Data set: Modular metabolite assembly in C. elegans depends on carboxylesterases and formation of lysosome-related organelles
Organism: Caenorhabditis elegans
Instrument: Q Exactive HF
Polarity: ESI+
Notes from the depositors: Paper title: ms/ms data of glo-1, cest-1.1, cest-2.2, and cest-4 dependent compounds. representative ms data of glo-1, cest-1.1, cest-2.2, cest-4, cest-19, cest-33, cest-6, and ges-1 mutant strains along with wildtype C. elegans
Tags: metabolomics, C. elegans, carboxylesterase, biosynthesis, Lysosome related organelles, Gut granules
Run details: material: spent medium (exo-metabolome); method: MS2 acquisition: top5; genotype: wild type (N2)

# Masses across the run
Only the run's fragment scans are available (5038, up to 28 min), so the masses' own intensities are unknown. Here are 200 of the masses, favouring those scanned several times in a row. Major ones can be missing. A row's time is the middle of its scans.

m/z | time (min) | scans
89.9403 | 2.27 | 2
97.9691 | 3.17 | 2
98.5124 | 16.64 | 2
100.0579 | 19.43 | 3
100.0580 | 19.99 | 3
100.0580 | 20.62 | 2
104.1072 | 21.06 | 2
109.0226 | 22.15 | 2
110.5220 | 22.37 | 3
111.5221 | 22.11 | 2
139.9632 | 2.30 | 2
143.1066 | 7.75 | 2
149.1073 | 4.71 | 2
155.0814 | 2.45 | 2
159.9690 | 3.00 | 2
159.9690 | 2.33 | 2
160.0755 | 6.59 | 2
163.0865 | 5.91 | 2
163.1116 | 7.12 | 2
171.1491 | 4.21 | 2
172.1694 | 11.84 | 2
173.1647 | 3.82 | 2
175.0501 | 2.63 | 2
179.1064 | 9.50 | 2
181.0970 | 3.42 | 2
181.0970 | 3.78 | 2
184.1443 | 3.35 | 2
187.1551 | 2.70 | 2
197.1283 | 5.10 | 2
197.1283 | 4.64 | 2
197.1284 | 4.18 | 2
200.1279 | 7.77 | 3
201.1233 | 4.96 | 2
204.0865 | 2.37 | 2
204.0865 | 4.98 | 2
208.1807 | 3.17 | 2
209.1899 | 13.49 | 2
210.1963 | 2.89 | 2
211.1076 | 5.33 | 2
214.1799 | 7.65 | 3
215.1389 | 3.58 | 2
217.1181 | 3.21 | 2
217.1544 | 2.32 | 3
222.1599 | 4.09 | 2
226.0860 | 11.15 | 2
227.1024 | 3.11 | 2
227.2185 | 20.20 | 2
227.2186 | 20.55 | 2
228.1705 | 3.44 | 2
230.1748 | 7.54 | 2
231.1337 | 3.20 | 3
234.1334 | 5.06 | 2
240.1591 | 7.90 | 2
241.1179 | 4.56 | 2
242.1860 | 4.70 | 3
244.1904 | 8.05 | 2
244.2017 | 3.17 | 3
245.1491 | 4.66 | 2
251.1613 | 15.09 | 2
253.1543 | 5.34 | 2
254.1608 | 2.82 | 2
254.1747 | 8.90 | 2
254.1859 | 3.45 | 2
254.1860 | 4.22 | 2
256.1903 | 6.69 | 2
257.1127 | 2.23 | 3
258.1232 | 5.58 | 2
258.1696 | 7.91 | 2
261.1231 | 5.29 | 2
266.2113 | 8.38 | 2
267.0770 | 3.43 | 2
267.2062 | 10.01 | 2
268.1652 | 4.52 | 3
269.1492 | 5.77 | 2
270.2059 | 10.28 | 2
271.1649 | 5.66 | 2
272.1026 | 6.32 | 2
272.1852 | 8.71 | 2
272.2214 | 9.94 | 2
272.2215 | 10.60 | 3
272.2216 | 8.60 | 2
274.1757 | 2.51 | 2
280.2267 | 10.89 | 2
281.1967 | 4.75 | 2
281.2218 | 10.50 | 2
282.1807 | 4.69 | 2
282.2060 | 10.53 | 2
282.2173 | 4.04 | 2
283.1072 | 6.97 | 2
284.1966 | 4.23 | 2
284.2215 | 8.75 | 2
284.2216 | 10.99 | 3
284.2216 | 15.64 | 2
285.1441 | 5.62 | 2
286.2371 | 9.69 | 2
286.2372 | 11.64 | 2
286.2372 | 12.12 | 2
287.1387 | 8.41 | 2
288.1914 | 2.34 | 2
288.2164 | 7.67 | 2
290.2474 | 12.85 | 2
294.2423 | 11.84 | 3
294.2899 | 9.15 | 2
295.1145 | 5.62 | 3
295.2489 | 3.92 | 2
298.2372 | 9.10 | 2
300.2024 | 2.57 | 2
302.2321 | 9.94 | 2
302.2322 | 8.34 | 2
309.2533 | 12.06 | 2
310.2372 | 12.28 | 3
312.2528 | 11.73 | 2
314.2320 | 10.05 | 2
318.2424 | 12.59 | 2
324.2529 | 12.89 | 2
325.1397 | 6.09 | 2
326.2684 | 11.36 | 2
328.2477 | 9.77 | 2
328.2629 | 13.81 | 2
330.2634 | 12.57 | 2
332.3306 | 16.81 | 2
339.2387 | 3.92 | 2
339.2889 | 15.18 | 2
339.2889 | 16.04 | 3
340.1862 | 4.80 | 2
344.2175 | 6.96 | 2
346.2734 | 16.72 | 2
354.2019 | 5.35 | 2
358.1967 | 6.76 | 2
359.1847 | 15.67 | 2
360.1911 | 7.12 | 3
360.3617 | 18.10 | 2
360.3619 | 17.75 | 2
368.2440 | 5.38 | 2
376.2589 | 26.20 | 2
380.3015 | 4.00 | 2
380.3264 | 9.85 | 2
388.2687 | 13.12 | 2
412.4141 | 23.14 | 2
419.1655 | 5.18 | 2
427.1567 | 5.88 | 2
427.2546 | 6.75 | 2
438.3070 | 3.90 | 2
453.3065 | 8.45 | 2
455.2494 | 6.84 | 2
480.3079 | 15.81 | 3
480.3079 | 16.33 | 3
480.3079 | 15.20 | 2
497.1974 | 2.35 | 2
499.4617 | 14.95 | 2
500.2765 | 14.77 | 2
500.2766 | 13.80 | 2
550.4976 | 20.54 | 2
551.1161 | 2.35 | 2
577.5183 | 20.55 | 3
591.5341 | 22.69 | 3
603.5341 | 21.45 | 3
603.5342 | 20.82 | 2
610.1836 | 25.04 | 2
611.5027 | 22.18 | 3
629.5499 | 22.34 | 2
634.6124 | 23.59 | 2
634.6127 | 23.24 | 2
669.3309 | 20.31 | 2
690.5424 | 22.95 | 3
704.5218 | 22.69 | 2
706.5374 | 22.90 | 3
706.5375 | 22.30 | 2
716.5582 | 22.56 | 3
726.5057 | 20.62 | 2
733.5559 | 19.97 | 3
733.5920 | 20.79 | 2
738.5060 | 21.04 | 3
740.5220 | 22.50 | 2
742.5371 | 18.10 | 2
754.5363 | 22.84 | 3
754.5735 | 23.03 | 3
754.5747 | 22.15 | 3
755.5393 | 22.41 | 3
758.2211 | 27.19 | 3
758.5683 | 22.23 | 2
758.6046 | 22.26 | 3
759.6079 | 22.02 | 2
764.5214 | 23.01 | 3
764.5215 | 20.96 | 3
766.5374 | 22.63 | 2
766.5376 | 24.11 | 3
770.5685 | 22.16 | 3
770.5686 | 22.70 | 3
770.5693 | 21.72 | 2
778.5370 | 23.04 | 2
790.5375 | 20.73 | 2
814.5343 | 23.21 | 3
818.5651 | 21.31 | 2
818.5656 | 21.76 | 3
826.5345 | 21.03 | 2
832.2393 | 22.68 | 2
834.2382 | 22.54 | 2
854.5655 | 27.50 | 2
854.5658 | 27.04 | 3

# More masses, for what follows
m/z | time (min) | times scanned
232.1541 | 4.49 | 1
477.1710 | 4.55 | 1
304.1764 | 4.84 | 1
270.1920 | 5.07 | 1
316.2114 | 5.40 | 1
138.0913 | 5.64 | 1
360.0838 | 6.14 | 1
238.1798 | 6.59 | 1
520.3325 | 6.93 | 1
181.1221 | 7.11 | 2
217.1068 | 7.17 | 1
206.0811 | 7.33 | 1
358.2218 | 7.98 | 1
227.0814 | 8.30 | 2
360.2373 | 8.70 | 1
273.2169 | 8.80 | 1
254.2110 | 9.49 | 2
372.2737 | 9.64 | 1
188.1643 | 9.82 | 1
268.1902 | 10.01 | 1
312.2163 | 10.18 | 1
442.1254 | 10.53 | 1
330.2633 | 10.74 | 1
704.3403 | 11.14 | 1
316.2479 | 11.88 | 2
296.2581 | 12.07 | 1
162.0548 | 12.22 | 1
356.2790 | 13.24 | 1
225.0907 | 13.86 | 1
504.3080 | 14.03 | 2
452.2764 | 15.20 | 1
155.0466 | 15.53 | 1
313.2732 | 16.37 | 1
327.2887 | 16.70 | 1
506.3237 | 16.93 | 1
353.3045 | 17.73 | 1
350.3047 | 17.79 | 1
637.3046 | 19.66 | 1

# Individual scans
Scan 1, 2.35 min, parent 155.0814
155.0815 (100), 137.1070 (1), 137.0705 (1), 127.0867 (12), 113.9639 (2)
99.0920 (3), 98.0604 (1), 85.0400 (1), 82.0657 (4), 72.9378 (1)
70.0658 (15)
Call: [M+H]+ of C7H10N2O2: Cyclo-prolylglycine, O=C1NCC(=O)N2CCCC12, or an isomer much like it.
Peak formulas, by exact mass: 155.0815: C7H11N2O2+ (precursor); 137.0705: C7H9N2O+ (H2O lost); 127.0867: C6H11N2O+ (CO lost); 99.0920: C5H11N2+ (C2O2 lost); 85.0400: C3H5N2O+ (C4H6O lost); 82.0657: C5H8N+ (C2H3NO2 lost); 70.0658: C4H8N+ (C3H3NO2 lost)

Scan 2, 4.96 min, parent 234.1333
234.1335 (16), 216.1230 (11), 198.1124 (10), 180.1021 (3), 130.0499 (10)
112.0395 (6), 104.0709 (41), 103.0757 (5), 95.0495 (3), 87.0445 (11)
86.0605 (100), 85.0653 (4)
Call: Putatively Hopantenic acid (C10H19NO5, [M+H]+): OCC(C)(C)C(O)C(=O)NCCCC(=O)O.
Peak formulas, by exact mass: 234.1335: C10H20NO5+ (precursor); 216.1230: C10H18NO4+ (H2O lost); 198.1124: C10H16NO3+ (2 H2O lost); 180.1021: C10H14NO2+ (3 H2O lost); 130.0499: C5H8NO3+ (*C(=O)NCCCC(=O)O); 112.0395: C5H6NO2+; 104.0709: C4H10NO2+ (*NCCCC(=O)O); 103.0757: C5H11O2+ (*C(O)C(C)(C)CO); 95.0495: C6H7O+; 87.0445: C4H7O2+ (*CCCC(=O)O); 86.0605: C4H8NO+; 85.0653: C5H9O+

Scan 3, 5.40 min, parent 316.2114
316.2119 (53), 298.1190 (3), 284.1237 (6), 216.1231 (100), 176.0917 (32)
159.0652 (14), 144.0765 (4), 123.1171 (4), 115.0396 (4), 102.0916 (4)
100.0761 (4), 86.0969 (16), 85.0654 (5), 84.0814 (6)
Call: Tentatively COC(=O)CCC(=O)OCCN1C(C)(C)CC(O)CC1(C)C or a related isomer (C16H29NO5, [M+H]+).
Possible structures for C16H29NO5 [M+H]+ (probability): COC(=O)CCC(=O)OCCN1C(C)(C)CC(O)CC1(C)C (45%); C=C(CC(=O)OC)OOCCN1C(C)(C)CC(O)CC1(C)C (6%); COC(=O)CCC(=O)OCCN1C(C)(C)CCC(O)C1(C)C (3%); other (46%)
Peak formulas, by exact mass: 316.2119: C16H30NO5+ (precursor); 216.1231: C10H18NO4+; 176.0917: C7H14NO4+; 159.0652: C7H11O4+; 86.0969: C5H12N+; 85.0654: C5H9O+; 84.0814: C5H10N+

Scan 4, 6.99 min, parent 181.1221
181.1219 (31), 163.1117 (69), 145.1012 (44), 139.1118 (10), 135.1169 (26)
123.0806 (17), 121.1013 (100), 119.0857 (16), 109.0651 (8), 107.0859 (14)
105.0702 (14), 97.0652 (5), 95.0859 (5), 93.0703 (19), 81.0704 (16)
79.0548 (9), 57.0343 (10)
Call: C11H16O2, [M+H]+: Dihydroactinidiolide or an isomer (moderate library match). C1(=O)C=C2C(C)(C)CCCC2(C)O1.
Peak formulas, by exact mass: 181.1219: C11H17O2+ (precursor); 163.1117: C11H15O+ (H2O lost); 145.1012: C11H13+ (2 H2O lost); 135.1169: C10H15+ (CH2O2 lost); 123.0806: C8H11O+ (C3H6O lost); 121.1013: C9H13+ (C2H4O2 lost); 119.0857: C9H11+ (C2H6O2 lost); 107.0859: C8H11+ (C3H6O2 lost); 105.0702: C8H9+ (C3H8O2 lost); 97.0652: C6H9O+ (C5H8O lost); 95.0859: C7H11+ (C4H6O2 lost); 93.0703: C7H9+ (C4H8O2 lost); 81.0704: C6H9+; 79.0548: C6H7+

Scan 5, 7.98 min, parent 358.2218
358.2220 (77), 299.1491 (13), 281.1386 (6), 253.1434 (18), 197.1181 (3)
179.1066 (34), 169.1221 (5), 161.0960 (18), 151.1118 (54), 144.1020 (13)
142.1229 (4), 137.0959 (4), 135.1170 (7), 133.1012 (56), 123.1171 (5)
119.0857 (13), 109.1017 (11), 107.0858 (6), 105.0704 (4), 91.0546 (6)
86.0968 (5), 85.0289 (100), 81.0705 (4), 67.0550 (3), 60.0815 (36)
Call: [M+H]+ of CAR 11:2;O2, C18H31NO6 (rule-based lipid annotation).
Peak formulas, by exact mass: 358.2220: C18H32NO6+ (precursor); 299.1491: C15H23O6+ (C3H9N lost); 281.1386: C15H21O5+; 253.1434: C14H21O4+; 179.1066: C11H15O2+; 169.1221: C10H17O2+; 161.0960: C11H13O+; 151.1118: C10H15O+; 144.1020: C7H14NO2+; 142.1229: C8H16NO+; 137.0959: C9H13O+; 135.1170: C10H15+; 133.1012: C10H13+; 123.1171: C9H15+; 119.0857: C9H11+; 109.1017: C8H13+; 107.0858: C8H11+; 91.0546: C7H7+; 86.0968: C5H12N+; 85.0289: C4H5O2+; 81.0705: C6H9+; 60.0815: C3H10N+

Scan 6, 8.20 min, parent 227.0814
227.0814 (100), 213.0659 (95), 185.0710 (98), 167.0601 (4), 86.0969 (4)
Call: [M+H]+ of C13H10N2O2; best candidate, uncertain: methyl 9H-pyrido[3,4-b]indole-3-carboxylate, COC(=O)c1cc2c(cn1)[nH]c1ccccc12.
Possible structures for C13H10N2O2 [M+H]+ (probability): methyl 9H-pyrido[3,4-b]indole-3-carboxylate, COC(=O)c1cc2c(cn1)[nH]c1ccccc12 (63%); COC(=O)c1nccc2c1[nH]c1ccccc12 (12%); other (25%)
Peak formulas, by exact mass: 227.0814: C13H11N2O2+ (precursor); 213.0659: C12H9N2O2+ (CH2 lost); 185.0710: C11H9N2O+ (C2H2O lost); 167.0601: C11H7N2+ (C2H4O2 lost)

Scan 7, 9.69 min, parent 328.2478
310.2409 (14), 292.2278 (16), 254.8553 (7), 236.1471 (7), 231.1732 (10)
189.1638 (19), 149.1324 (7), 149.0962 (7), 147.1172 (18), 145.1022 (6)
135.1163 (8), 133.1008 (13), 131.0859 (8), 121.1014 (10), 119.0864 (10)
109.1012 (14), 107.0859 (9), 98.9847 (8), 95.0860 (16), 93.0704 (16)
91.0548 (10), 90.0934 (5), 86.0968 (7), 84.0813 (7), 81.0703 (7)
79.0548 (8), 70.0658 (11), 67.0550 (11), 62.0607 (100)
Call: A weak lead: NAE 16:2;O2, C18H33NO4, [M+H]+.
Peak formulas, by exact mass: 292.2278: C18H30NO2+ (2 H2O lost); 149.1324: C11H17+; 149.0962: C10H13O+; 147.1172: C11H15+; 145.1022: C11H13+; 135.1163: C10H15+; 133.1008: C10H13+; 131.0859: C10H11+; 121.1014: C9H13+; 119.0864: C9H11+; 109.1012: C8H13+; 107.0859: C8H11+; 95.0860: C7H11+; 93.0704: C7H9+; 91.0548: C7H7+; 86.0968: C5H12N+; 84.0813: C5H10N+; 81.0703: C6H9+; 79.0548: C6H7+; 70.0658: C4H8N+; 67.0550: C5H7+; 62.0607: C2H8NO+

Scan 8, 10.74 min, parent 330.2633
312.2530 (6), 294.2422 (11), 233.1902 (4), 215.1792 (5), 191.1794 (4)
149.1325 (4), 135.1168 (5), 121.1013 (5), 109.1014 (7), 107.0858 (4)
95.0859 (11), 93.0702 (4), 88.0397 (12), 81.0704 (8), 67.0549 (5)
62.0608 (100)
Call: A weak lead: NAE 16:1;O2, C18H35NO4, [M+H]+.
Peak formulas, by exact mass: 233.1902: C16H25O+; 215.1792: C16H23+; 135.1168: C10H15+; 121.1013: C9H13+; 109.1014: C8H13+; 95.0859: C7H11+; 88.0397: C3H6NO2+; 81.0704: C6H9+; 67.0549: C5H7+; 62.0608: C2H8NO+

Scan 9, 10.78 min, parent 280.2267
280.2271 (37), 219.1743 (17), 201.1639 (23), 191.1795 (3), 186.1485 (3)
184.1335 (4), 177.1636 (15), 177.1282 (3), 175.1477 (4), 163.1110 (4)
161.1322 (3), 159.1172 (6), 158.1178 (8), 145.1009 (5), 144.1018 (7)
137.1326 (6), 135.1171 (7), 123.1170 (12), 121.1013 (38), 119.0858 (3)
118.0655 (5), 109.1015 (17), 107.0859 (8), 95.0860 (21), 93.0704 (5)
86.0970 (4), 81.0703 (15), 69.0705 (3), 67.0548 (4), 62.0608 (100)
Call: Level 3: NAE 15:3 | C17H29NO2 | [M+H]+. Double-bond position and branching are not determined.
Peak formulas, by exact mass: 280.2271: C17H30NO2+ (precursor); 219.1743: C15H23O+ (C2H7NO lost); 201.1639: C15H21+; 184.1335: C10H18NO2+ (C7H12 lost); 177.1636: C13H21+; 175.1477: C13H19+; 158.1178: C8H16NO2+; 145.1009: C11H13+; 144.1018: C7H14NO2+; 137.1326: C10H17+; 135.1171: C10H15+; 123.1170: C9H15+; 121.1013: C9H13+; 118.0655: C8H8N+; 109.1015: C8H13+; 107.0859: C8H11+; 95.0860: C7H11+; 93.0704: C7H9+; 81.0703: C6H9+; 62.0608: C2H8NO+

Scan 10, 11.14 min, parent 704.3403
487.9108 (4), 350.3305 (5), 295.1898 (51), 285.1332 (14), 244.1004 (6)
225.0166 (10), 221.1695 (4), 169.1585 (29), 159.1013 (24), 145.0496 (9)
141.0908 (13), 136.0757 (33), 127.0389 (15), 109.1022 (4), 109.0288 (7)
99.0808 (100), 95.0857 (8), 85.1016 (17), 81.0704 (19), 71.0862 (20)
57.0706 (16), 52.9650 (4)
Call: Tentatively CCCCCCCCCCC(=O)OC1C(Oc2ccc(C(O)CN)cc2)OC(COC(=O)CC(=O)CCCCC)C(O)C1OP(=O)(O)O or a related isomer (C33H54NO13P, [M+H]+).
Possible structures for C33H54NO13P [M+H]+ (probability): CCCCCCCCCCC(=O)OC1C(Oc2ccc(C(O)CN)cc2)OC(COC(=O)CC(=O)CCCCC)C(O)C1OP(=O)(O)O (17%); other (83%)
Peak formulas, by exact mass: 285.1332: C14H21O6+; 225.0166: C6H10O7P+; 169.1585: C11H21O+; 159.1013: C8H15O3+; 145.0496: C6H9O4+; 141.0908: C8H13O2+; 136.0757: C8H10NO+; 127.0389: C6H7O3+; 109.0288: C6H5O2+; 99.0808: C6H11O+; 95.0857: C7H11+; 85.1016: C6H13+; 81.0704: C6H9+; 71.0862: C5H11+; 57.0706: C4H9+

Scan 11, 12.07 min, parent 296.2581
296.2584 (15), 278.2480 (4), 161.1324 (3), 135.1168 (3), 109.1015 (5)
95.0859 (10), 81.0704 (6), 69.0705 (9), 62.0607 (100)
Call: [M+H]+ of NAE 16:2, C18H33NO2 (rule-based lipid annotation).
Peak formulas, by exact mass: 296.2584: C18H34NO2+ (precursor); 278.2480: C18H32NO+ (H2O lost); 109.1015: C8H13+; 95.0859: C7H11+; 81.0704: C6H9+; 69.0705: C5H9+; 62.0607: C2H8NO+

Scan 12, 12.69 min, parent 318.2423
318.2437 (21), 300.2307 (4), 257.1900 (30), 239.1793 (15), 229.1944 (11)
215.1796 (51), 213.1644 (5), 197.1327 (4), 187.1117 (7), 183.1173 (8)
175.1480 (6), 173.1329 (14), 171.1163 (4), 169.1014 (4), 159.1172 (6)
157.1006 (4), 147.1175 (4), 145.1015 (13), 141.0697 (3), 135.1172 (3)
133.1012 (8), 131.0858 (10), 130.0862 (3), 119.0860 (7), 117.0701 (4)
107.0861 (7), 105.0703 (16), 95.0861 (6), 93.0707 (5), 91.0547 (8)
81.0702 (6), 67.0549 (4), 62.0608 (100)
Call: N-acylethanolamine; NAE 18:5; C20H31NO2; [M+H]+.
Peak formulas, by exact mass: 318.2437: C20H32NO2+ (precursor); 257.1900: C18H25O+ (C2H7NO lost); 239.1793: C18H23+; 215.1796: C16H23+; 213.1644: C16H21+; 187.1117: C13H15O+; 175.1480: C13H19+; 173.1329: C13H17+; 159.1172: C12H15+; 147.1175: C11H15+; 145.1015: C11H13+; 133.1012: C10H13+; 131.0858: C10H11+; 119.0860: C9H11+; 117.0701: C9H9+; 107.0861: C8H11+; 105.0703: C8H9+; 95.0861: C7H11+; 93.0707: C7H9+; 91.0547: C7H7+; 81.0702: C6H9+; 67.0549: C5H7+; 62.0608: C2H8NO+

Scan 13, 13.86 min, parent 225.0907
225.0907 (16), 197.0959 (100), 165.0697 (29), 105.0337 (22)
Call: [M+H-H2O]+ of C15H14O3; best candidate, uncertain: methyl 2-hydroxy-2,2-diphenylacetate, COC(=O)C(O)(c1ccccc1)c1ccccc1.
Possible structures for C15H14O3 [M+H-H2O]+ (probability): methyl 2-hydroxy-2,2-diphenylacetate, COC(=O)C(O)(c1ccccc1)c1ccccc1 (69%); other (31%)
Peak formulas, by exact mass: 225.0907: C15H13O2+ (precursor); 197.0959: C14H13O+ (CO lost); 165.0697: C13H9+ (C2H4O2 lost); 105.0337: C7H5O+

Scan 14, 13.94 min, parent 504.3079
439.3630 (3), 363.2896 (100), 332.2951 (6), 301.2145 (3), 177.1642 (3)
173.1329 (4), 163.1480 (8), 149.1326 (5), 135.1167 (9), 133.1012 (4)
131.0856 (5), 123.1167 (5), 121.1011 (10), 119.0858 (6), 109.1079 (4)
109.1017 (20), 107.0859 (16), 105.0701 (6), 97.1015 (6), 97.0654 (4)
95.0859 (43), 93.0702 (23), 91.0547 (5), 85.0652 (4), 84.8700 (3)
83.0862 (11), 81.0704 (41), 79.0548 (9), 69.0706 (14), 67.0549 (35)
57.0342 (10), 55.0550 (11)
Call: LPE 20:3, C25H46NO7P, [M+H]+; lysophosphatidylethanolamine by its class-specific fragments. Double-bond position and branching are not determined.
Peak formulas, by exact mass: 363.2896: C23H39O3+; 332.2951: C22H38NO+; 163.1480: C12H19+; 149.1326: C11H17+; 135.1167: C10H15+; 131.0856: C10H11+; 123.1167: C9H15+; 121.1011: C9H13+; 119.0858: C9H11+; 109.1017: C8H13+; 107.0859: C8H11+; 105.0701: C8H9+; 97.1015: C7H13+; 95.0859: C7H11+; 93.0702: C7H9+; 91.0547: C7H7+; 85.0652: C5H9O+; 83.0862: C6H11+; 81.0704: C6H9+; 79.0548: C6H7+; 69.0706: C5H9+; 67.0549: C5H7+; 57.0342: C3H5O+; 55.0550: C4H7+

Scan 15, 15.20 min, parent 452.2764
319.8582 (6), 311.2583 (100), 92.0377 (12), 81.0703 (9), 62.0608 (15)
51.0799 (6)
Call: lysophosphatidylethanolamine; LPE 16:1; C21H42NO7P; [M+H]+.
Peak formulas, by exact mass: 311.2583: C19H35O3+; 81.0703: C6H9+; 62.0608: C2H8NO+

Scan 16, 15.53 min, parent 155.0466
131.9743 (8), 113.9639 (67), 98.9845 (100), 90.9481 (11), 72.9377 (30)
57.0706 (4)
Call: Likely Diethyl hydrogen phosphate, CCOP(=O)(O)OCC (C4H11O4P, [M+H]+). Much of the strong signal is not assigned to this ion.

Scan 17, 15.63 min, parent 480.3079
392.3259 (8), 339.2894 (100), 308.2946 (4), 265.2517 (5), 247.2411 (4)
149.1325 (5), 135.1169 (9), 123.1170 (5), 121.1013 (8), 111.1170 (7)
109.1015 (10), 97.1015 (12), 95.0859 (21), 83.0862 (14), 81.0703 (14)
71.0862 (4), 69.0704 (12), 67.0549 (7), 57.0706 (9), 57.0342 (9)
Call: [M+H]+ of LPE 18:1, C23H46NO7P (rule-based lipid annotation). Double-bond position and branching are not determined.
Peak formulas, by exact mass: 339.2894: C21H39O3+; 149.1325: C11H17+; 135.1169: C10H15+; 123.1170: C9H15+; 121.1013: C9H13+; 111.1170: C8H15+; 109.1015: C8H13+; 97.1015: C7H13+; 95.0859: C7H11+; 83.0862: C6H11+; 81.0703: C6H9+; 71.0862: C5H11+; 69.0704: C5H9+; 67.0549: C5H7+; 57.0706: C4H9+; 57.0342: C3H5O+

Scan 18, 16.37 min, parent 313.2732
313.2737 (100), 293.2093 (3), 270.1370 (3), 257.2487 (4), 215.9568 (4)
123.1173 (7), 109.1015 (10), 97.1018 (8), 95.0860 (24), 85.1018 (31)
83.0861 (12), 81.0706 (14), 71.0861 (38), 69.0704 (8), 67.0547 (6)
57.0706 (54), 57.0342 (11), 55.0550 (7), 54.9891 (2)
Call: A weak lead: MG 16:0, C19H38O4, [M+H-H2O]+.
Peak formulas, by exact mass: 313.2737: C19H37O3+ (precursor); 257.2487: C16H33O2+ (C3H4O lost); 123.1173: C9H15+; 109.1015: C8H13+; 97.1018: C7H13+; 95.0860: C7H11+; 85.1018: C6H13+; 83.0861: C6H11+; 81.0706: C6H9+; 71.0861: C5H11+; 69.0704: C5H9+; 67.0547: C5H7+; 57.0706: C4H9+; 57.0342: C3H5O+; 55.0550: C4H7+

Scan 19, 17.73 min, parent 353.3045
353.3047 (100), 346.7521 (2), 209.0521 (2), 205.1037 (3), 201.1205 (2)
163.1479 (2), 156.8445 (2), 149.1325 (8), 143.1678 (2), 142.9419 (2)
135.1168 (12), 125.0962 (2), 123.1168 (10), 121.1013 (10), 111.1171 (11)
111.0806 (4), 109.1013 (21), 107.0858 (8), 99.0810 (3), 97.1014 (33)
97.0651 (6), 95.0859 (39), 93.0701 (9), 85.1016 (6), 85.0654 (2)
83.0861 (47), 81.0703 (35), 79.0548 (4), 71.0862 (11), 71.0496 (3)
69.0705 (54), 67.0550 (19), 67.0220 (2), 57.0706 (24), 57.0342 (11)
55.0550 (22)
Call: Likely the lipid MG 19:1 (C22H42O4, [M+H-H2O]+).
Peak formulas, by exact mass: 353.3047: C22H41O3+ (precursor); 149.1325: C11H17+; 135.1168: C10H15+; 125.0962: C8H13O+; 123.1168: C9H15+; 121.1013: C9H13+; 111.1171: C8H15+; 111.0806: C7H11O+; 109.1013: C8H13+; 107.0858: C8H11+; 99.0810: C6H11O+; 97.1014: C7H13+; 97.0651: C6H9O+; 95.0859: C7H11+; 93.0701: C7H9+; 85.1016: C6H13+; 83.0861: C6H11+; 81.0703: C6H9+; 79.0548: C6H7+; 71.0862: C5H11+; 71.0496: C4H7O+; 69.0705: C5H9+; 67.0550: C5H7+; 57.0706: C4H9+; 57.0342: C3H5O+; 55.0550: C4H7+

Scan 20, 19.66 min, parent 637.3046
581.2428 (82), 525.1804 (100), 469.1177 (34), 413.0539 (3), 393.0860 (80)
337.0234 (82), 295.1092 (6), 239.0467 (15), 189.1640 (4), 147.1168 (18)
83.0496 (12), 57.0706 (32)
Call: [M+H]+ of C33H50O8P2; best candidate, uncertain: CC(C)(C)c1ccc(OP2(=O)OCC3(CO2)COP(=O)(Oc2ccc(C(C)(C)C)cc2C(C)(C)C)OC3)c(C(C)(C)C)c1.
Possible structures for C33H50O8P2 [M+H]+ (probability): CC(C)(C)c1ccc(OP2(=O)OCC3(CO2)COP(=O)(Oc2ccc(C(C)(C)C)cc2C(C)(C)C)OC3)c(C(C)(C)C)c1 (65%); other (35%)
Peak formulas, by exact mass: 581.2428: C29H43O8P2+ (C4H8 lost); 525.1804: C25H35O8P2+; 469.1177: C21H27O8P2+; 239.0467: C11H12O4P+; 147.1168: C11H15+; 83.0496: C5H7O+; 57.0706: C4H9+

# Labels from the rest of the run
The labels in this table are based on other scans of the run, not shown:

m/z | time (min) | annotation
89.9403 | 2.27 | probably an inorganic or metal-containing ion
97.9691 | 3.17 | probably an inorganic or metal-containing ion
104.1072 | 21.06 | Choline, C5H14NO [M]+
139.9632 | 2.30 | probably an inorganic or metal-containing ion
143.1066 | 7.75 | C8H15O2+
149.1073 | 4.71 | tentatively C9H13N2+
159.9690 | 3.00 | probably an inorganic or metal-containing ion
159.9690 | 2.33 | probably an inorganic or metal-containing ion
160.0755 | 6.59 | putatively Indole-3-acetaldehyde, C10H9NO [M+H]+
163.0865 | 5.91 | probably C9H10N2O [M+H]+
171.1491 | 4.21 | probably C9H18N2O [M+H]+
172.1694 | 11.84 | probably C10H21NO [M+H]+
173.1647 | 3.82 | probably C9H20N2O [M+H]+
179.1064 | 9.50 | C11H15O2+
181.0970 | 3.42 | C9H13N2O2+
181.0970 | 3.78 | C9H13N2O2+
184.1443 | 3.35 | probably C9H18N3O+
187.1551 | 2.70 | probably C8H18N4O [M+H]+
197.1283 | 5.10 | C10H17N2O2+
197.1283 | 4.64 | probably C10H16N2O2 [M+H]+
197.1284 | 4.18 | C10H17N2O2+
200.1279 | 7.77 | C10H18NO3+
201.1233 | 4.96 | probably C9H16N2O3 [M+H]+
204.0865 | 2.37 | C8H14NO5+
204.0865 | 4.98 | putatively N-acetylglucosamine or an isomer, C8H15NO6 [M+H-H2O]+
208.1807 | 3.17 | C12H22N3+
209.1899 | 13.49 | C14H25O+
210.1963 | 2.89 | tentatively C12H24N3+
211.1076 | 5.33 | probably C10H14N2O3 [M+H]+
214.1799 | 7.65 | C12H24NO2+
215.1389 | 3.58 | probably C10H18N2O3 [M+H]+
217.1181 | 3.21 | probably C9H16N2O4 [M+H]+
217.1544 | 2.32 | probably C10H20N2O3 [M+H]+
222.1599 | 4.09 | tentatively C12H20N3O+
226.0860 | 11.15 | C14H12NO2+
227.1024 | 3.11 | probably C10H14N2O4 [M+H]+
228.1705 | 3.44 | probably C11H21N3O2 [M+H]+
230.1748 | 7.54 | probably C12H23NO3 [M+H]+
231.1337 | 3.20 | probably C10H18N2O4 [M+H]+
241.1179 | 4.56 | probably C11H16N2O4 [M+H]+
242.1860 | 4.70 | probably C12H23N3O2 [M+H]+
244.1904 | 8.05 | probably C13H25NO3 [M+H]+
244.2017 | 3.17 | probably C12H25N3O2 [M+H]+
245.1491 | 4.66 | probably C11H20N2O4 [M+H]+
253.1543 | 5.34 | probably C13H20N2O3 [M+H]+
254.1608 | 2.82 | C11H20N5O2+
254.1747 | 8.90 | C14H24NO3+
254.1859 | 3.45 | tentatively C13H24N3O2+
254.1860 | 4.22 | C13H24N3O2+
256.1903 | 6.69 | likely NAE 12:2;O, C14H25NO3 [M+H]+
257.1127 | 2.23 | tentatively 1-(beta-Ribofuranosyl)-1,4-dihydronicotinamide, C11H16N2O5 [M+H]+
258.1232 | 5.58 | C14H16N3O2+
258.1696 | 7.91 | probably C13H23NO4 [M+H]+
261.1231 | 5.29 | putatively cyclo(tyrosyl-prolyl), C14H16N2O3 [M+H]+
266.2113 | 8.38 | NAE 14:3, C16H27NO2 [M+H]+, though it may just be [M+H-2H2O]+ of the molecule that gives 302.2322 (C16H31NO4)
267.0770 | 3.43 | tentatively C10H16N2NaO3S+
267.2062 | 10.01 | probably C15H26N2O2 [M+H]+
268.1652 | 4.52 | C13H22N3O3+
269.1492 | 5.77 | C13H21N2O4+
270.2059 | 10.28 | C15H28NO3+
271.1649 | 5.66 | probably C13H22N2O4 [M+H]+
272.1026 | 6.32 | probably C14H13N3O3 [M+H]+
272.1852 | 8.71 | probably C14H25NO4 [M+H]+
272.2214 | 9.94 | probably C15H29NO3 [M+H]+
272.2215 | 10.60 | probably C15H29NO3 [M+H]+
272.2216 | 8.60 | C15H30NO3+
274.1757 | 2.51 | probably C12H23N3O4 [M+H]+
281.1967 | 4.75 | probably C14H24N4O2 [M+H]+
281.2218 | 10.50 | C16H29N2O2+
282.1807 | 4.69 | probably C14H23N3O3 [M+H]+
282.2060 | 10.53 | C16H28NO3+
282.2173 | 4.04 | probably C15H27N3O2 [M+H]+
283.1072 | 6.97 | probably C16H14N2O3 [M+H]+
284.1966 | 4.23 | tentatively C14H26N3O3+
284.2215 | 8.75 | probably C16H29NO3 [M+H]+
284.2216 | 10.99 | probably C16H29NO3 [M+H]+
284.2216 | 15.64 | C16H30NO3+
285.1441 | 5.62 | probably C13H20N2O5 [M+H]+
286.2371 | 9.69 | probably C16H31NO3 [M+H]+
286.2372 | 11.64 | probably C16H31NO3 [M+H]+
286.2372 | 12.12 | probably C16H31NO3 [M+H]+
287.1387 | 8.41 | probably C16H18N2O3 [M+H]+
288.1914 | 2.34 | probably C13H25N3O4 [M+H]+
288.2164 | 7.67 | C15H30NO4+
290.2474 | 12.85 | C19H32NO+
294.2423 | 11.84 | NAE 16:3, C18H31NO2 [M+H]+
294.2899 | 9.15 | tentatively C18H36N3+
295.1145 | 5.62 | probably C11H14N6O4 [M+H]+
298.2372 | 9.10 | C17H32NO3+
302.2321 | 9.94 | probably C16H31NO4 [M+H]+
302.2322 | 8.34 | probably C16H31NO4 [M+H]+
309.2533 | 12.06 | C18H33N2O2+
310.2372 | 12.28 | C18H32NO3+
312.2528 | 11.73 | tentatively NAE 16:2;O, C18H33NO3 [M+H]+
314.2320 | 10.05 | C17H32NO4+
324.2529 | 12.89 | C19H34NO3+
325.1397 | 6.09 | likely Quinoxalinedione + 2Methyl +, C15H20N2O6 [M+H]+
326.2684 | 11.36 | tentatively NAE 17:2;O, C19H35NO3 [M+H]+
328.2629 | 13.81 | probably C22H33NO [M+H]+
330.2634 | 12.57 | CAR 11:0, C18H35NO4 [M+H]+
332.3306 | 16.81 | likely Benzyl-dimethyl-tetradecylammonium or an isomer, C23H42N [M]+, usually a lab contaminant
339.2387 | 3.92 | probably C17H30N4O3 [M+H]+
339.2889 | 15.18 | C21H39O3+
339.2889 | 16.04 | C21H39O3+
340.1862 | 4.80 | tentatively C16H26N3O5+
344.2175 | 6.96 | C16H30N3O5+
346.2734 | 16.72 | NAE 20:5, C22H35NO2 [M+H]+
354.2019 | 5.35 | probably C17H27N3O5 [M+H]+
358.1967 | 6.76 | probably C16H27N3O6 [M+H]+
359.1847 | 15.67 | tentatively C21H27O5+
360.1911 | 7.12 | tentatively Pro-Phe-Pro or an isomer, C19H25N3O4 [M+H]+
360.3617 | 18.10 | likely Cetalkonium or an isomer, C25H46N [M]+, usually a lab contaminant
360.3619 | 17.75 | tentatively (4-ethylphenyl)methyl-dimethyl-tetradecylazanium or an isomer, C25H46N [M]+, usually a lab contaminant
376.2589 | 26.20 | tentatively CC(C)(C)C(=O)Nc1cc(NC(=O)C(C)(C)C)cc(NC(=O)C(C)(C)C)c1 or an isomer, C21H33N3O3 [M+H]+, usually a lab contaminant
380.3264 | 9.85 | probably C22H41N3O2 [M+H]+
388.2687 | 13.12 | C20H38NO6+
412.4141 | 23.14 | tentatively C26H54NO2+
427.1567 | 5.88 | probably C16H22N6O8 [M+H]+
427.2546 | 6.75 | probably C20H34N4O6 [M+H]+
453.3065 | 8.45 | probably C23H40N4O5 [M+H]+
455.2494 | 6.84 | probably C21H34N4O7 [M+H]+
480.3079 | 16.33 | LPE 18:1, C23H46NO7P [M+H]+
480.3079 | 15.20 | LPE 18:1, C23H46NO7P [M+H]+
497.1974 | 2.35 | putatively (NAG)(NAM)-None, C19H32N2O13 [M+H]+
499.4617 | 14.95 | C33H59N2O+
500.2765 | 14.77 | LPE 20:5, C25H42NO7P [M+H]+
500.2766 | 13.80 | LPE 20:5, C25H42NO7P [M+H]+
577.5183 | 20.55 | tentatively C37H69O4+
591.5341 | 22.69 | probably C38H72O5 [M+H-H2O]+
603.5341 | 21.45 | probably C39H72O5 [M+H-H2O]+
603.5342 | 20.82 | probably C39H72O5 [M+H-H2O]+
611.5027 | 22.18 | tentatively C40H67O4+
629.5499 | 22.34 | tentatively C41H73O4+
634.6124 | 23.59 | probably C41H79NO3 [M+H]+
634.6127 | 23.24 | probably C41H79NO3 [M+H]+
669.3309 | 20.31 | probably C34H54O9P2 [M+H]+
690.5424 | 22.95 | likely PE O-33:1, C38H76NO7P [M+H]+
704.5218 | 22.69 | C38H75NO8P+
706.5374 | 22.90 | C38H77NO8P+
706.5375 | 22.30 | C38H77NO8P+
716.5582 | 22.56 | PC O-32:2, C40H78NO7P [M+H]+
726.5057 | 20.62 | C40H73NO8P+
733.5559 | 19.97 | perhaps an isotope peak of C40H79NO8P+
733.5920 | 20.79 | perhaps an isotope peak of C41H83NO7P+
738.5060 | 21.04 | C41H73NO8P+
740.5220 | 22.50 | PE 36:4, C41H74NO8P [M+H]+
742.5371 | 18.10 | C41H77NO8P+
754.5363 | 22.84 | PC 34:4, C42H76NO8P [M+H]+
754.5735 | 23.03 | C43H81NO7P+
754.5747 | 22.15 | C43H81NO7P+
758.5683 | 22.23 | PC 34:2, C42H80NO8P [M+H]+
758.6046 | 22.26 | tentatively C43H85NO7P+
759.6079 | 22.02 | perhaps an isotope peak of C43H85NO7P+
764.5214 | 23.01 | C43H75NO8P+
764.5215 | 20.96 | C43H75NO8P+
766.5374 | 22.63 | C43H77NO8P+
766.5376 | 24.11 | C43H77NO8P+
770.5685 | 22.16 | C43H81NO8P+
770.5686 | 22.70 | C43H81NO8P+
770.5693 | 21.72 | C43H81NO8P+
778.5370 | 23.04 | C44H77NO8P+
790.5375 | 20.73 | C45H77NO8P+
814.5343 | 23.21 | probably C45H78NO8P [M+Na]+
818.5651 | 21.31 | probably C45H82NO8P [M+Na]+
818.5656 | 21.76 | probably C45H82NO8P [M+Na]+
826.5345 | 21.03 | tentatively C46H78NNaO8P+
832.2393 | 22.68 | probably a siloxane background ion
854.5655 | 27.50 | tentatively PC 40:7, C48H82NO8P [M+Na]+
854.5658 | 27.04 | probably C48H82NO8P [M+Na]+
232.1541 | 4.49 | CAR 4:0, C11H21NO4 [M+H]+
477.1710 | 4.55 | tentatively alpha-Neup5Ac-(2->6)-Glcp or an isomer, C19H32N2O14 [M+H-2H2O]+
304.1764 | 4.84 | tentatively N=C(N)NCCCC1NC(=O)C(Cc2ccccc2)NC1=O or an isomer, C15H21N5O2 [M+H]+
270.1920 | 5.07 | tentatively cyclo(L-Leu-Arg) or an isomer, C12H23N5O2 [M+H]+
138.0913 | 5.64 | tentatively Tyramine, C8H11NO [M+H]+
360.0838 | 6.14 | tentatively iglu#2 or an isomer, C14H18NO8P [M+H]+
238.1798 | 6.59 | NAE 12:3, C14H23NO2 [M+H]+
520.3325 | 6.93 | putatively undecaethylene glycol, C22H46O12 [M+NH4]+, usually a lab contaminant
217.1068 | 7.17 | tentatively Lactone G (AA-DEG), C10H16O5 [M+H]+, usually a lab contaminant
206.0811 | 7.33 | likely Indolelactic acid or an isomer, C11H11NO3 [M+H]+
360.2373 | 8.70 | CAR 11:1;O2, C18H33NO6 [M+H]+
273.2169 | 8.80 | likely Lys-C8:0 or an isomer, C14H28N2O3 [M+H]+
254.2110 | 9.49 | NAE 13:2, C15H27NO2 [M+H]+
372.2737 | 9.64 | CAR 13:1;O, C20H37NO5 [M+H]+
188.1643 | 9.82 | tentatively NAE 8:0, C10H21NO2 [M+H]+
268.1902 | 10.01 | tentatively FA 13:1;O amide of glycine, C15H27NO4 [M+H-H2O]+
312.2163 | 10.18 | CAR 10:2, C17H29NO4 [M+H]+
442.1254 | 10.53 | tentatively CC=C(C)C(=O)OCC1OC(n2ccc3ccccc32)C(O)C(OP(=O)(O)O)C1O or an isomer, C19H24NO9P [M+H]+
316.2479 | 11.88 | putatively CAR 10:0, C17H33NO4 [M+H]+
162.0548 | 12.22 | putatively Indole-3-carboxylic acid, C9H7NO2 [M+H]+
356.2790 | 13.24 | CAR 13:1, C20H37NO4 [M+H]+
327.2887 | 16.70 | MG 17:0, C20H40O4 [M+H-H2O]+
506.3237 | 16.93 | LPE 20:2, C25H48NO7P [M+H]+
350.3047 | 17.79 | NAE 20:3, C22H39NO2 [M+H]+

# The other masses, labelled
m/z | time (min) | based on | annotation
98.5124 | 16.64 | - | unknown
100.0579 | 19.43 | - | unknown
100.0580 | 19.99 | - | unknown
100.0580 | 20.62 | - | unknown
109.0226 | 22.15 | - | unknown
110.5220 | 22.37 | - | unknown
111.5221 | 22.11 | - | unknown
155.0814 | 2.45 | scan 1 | Cyclo-prolylglycine or an isomer, C7H10N2O2 [M+H]+
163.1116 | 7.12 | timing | probably [M+H-H2O]+ of the molecule that gives 181.1221 (tentatively Dihydroactinidiolide or an isomer)
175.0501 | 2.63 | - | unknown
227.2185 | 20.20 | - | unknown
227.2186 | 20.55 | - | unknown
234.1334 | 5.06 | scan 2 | putatively Hopantenic acid, C10H19NO5 [M+H]+
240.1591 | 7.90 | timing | probably [M+H-H2O]+ of the molecule that gives 258.1696 (C13H23NO4)
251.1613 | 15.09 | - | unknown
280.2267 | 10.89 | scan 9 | NAE 15:3, C17H29NO2 [M+H]+
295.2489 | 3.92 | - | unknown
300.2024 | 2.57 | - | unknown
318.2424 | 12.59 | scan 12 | NAE 18:5, C20H31NO2 [M+H]+
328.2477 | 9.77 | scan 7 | tentatively NAE 16:2;O2, C18H33NO4 [M+H]+
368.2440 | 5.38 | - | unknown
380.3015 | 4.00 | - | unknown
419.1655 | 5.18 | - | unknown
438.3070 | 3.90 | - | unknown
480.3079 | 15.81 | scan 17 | LPE 18:1, C23H46NO7P [M+H]+
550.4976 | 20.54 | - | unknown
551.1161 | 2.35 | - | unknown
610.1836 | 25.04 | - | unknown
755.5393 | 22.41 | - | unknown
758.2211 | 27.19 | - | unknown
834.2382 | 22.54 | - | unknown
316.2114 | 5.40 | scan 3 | tentatively COC(=O)CCC(=O)OCCN1C(C)(C)CC(O)CC1(C)C or an isomer, C16H29NO5 [M+H]+, usually a lab contaminant
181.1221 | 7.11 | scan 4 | tentatively Dihydroactinidiolide or an isomer, C11H16O2 [M+H]+
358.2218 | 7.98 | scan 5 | CAR 11:2;O2, C18H31NO6 [M+H]+
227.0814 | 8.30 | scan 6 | tentatively methyl 9H-pyrido[3,4-b]indole-3-carboxylate, C13H10N2O2 [M+H]+
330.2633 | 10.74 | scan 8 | tentatively NAE 16:1;O2, C18H35NO4 [M+H]+
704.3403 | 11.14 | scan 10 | tentatively CCCCCCCCCCC(=O)OC1C(Oc2ccc(C(O)CN)cc2)OC(COC(=O)CC(=O)CCCCC)C(O)C1OP(=O)(O)O or an isomer, C33H54NO13P [M+H]+
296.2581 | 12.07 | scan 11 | NAE 16:2, C18H33NO2 [M+H]+
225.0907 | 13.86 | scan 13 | tentatively methyl 2-hydroxy-2,2-diphenylacetate, C15H14O3 [M+H-H2O]+
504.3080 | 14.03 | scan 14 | LPE 20:3, C25H46NO7P [M+H]+
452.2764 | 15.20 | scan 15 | LPE 16:1, C21H42NO7P [M+H]+
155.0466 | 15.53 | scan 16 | likely Diethyl hydrogen phosphate, C4H11O4P [M+H]+ (the spectrum may be mixed), usually a lab contaminant
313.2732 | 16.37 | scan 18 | tentatively MG 16:0, C19H38O4 [M+H-H2O]+
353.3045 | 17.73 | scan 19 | likely MG 19:1, C22H42O4 [M+H-H2O]+
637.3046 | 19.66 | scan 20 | tentatively CC(C)(C)c1ccc(OP2(=O)OCC3(CO2)COP(=O)(Oc2ccc(C(C)(C)C)cc2C(C)(C)C)OC3)c(C(C)(C)C)c1, C33H50O8P2 [M+H]+, usually a lab contaminant

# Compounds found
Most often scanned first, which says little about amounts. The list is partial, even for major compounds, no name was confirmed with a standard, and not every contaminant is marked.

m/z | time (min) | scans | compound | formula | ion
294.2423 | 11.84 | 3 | NAE 16:3 | C18H31NO2 | [M+H]+
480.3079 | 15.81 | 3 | LPE 18:1 | C23H46NO7P | [M+H]+
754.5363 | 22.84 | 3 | PC 34:4 | C42H76NO8P | [M+H]+
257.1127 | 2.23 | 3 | tentatively 1-(beta-Ribofuranosyl)-1,4-dihydronicotinamide | C11H16N2O5 | [M+H]+
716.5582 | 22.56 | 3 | PC O-32:2 | C40H78NO7P | [M+H]+
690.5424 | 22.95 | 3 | likely PE O-33:1 | C38H76NO7P | [M+H]+
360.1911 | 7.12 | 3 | tentatively Pro-Phe-Pro or an isomer | C19H25N3O4 | [M+H]+
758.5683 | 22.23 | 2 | PC 34:2 | C42H80NO8P | [M+H]+
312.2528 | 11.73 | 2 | tentatively NAE 16:2;O | C18H33NO3 | [M+H]+
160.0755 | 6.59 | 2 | putatively Indole-3-acetaldehyde | C10H9NO | [M+H]+
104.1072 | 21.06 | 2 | Choline | C5H14NO | [M]+
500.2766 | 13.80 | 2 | LPE 20:5 | C25H42NO7P | [M+H]+
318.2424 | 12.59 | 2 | NAE 18:5 | C20H31NO2 | [M+H]+
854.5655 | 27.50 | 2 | tentatively PC 40:7 | C48H82NO8P | [M+Na]+
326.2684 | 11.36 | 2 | tentatively NAE 17:2;O | C19H35NO3 | [M+H]+
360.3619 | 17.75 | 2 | tentatively (4-ethylphenyl)methyl-dimethyl-tetradecylazanium or an isomer, usually a lab contaminant | C25H46N | [M]+
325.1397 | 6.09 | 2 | likely Quinoxalinedione + 2Methyl + | C15H20N2O6 | [M+H]+
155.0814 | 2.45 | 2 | Cyclo-prolylglycine or an isomer | C7H10N2O2 | [M+H]+
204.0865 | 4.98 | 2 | putatively N-acetylglucosamine or an isomer | C8H15NO6 | [M+H-H2O]+
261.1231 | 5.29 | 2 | putatively cyclo(tyrosyl-prolyl) | C14H16N2O3 | [M+H]+
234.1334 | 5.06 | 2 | putatively Hopantenic acid | C10H19NO5 | [M+H]+
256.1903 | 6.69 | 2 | likely NAE 12:2;O | C14H25NO3 | [M+H]+
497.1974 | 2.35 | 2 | putatively (NAG)(NAM)-None | C19H32N2O13 | [M+H]+
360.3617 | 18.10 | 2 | likely Cetalkonium or an isomer, usually a lab contaminant | C25H46N | [M]+
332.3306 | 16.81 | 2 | likely Benzyl-dimethyl-tetradecylammonium or an isomer, usually a lab contaminant | C23H42N | [M]+
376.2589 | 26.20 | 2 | tentatively CC(C)(C)C(=O)Nc1cc(NC(=O)C(C)(C)C)cc(NC(=O)C(C)(C)C)c1 or an isomer, usually a lab contaminant | C21H33N3O3 | [M+H]+
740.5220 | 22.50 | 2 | PE 36:4 | C41H74NO8P | [M+H]+
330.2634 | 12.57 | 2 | CAR 11:0 | C18H35NO4 | [M+H]+
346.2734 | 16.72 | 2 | NAE 20:5 | C22H35NO2 | [M+H]+
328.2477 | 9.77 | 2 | tentatively NAE 16:2;O2 | C18H33NO4 | [M+H]+
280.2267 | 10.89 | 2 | NAE 15:3 | C17H29NO2 | [M+H]+
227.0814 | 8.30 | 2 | tentatively methyl 9H-pyrido[3,4-b]indole-3-carboxylate | C13H10N2O2 | [M+H]+
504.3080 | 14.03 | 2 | LPE 20:3 | C25H46NO7P | [M+H]+
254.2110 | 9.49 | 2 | NAE 13:2 | C15H27NO2 | [M+H]+
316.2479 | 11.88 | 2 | putatively CAR 10:0 | C17H33NO4 | [M+H]+
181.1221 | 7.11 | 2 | tentatively Dihydroactinidiolide or an isomer | C11H16O2 | [M+H]+
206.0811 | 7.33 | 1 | likely Indolelactic acid or an isomer | C11H11NO3 | [M+H]+
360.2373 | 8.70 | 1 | CAR 11:1;O2 | C18H33NO6 | [M+H]+
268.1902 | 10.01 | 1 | tentatively FA 13:1;O amide of glycine | C15H27NO4 | [M+H-H2O]+
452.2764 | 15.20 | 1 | LPE 16:1 | C21H42NO7P | [M+H]+
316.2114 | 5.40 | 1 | tentatively COC(=O)CCC(=O)OCCN1C(C)(C)CC(O)CC1(C)C or an isomer, usually a lab contaminant | C16H29NO5 | [M+H]+
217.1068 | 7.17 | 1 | tentatively Lactone G (AA-DEG), usually a lab contaminant | C10H16O5 | [M+H]+
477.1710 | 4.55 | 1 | tentatively alpha-Neup5Ac-(2->6)-Glcp or an isomer | C19H32N2O14 | [M+H-2H2O]+
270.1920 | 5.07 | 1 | tentatively cyclo(L-Leu-Arg) or an isomer | C12H23N5O2 | [M+H]+
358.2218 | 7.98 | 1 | CAR 11:2;O2 | C18H31NO6 | [M+H]+
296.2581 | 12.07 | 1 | NAE 16:2 | C18H33NO2 | [M+H]+
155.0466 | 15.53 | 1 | likely Diethyl hydrogen phosphate (the spectrum may be mixed), usually a lab contaminant | C4H11O4P | [M+H]+
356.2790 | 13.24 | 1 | CAR 13:1 | C20H37NO4 | [M+H]+
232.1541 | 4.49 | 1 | CAR 4:0 | C11H21NO4 | [M+H]+
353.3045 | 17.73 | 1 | likely MG 19:1 | C22H42O4 | [M+H-H2O]+
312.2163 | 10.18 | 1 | CAR 10:2 | C17H29NO4 | [M+H]+
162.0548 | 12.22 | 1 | putatively Indole-3-carboxylic acid | C9H7NO2 | [M+H]+
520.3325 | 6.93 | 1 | putatively undecaethylene glycol, usually a lab contaminant | C22H46O12 | [M+NH4]+
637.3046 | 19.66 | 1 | tentatively CC(C)(C)c1ccc(OP2(=O)OCC3(CO2)COP(=O)(Oc2ccc(C(C)(C)C)cc2C(C)(C)C)OC3)c(C(C)(C)C)c1, usually a lab contaminant | C33H50O8P2 | [M+H]+
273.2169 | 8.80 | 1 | likely Lys-C8:0 or an isomer | C14H28N2O3 | [M+H]+
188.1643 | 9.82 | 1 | tentatively NAE 8:0 | C10H21NO2 | [M+H]+
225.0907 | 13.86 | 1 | tentatively methyl 2-hydroxy-2,2-diphenylacetate | C15H14O3 | [M+H-H2O]+
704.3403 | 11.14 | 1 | tentatively CCCCCCCCCCC(=O)OC1C(Oc2ccc(C(O)CN)cc2)OC(COC(=O)CC(=O)CCCCC)C(O)C1OP(=O)(O)O or an isomer | C33H54NO13P | [M+H]+
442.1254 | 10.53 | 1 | tentatively CC=C(C)C(=O)OCC1OC(n2ccc3ccccc32)C(O)C(OP(=O)(O)O)C1O or an isomer | C19H24NO9P | [M+H]+
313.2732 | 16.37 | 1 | tentatively MG 16:0 | C19H38O4 | [M+H-H2O]+
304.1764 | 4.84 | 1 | tentatively N=C(N)NCCCC1NC(=O)C(Cc2ccccc2)NC1=O or an isomer | C15H21N5O2 | [M+H]+
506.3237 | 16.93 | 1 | LPE 20:2 | C25H48NO7P | [M+H]+
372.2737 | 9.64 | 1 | CAR 13:1;O | C20H37NO5 | [M+H]+
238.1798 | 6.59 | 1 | NAE 12:3 | C14H23NO2 | [M+H]+
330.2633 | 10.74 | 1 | tentatively NAE 16:1;O2 | C18H35NO4 | [M+H]+
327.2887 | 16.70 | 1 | MG 17:0 | C20H40O4 | [M+H-H2O]+
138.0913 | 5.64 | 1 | tentatively Tyramine | C8H11NO | [M+H]+
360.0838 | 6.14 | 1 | tentatively iglu#2 or an isomer | C14H18NO8P | [M+H]+
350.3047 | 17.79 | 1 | NAE 20:3 | C22H39NO2 | [M+H]+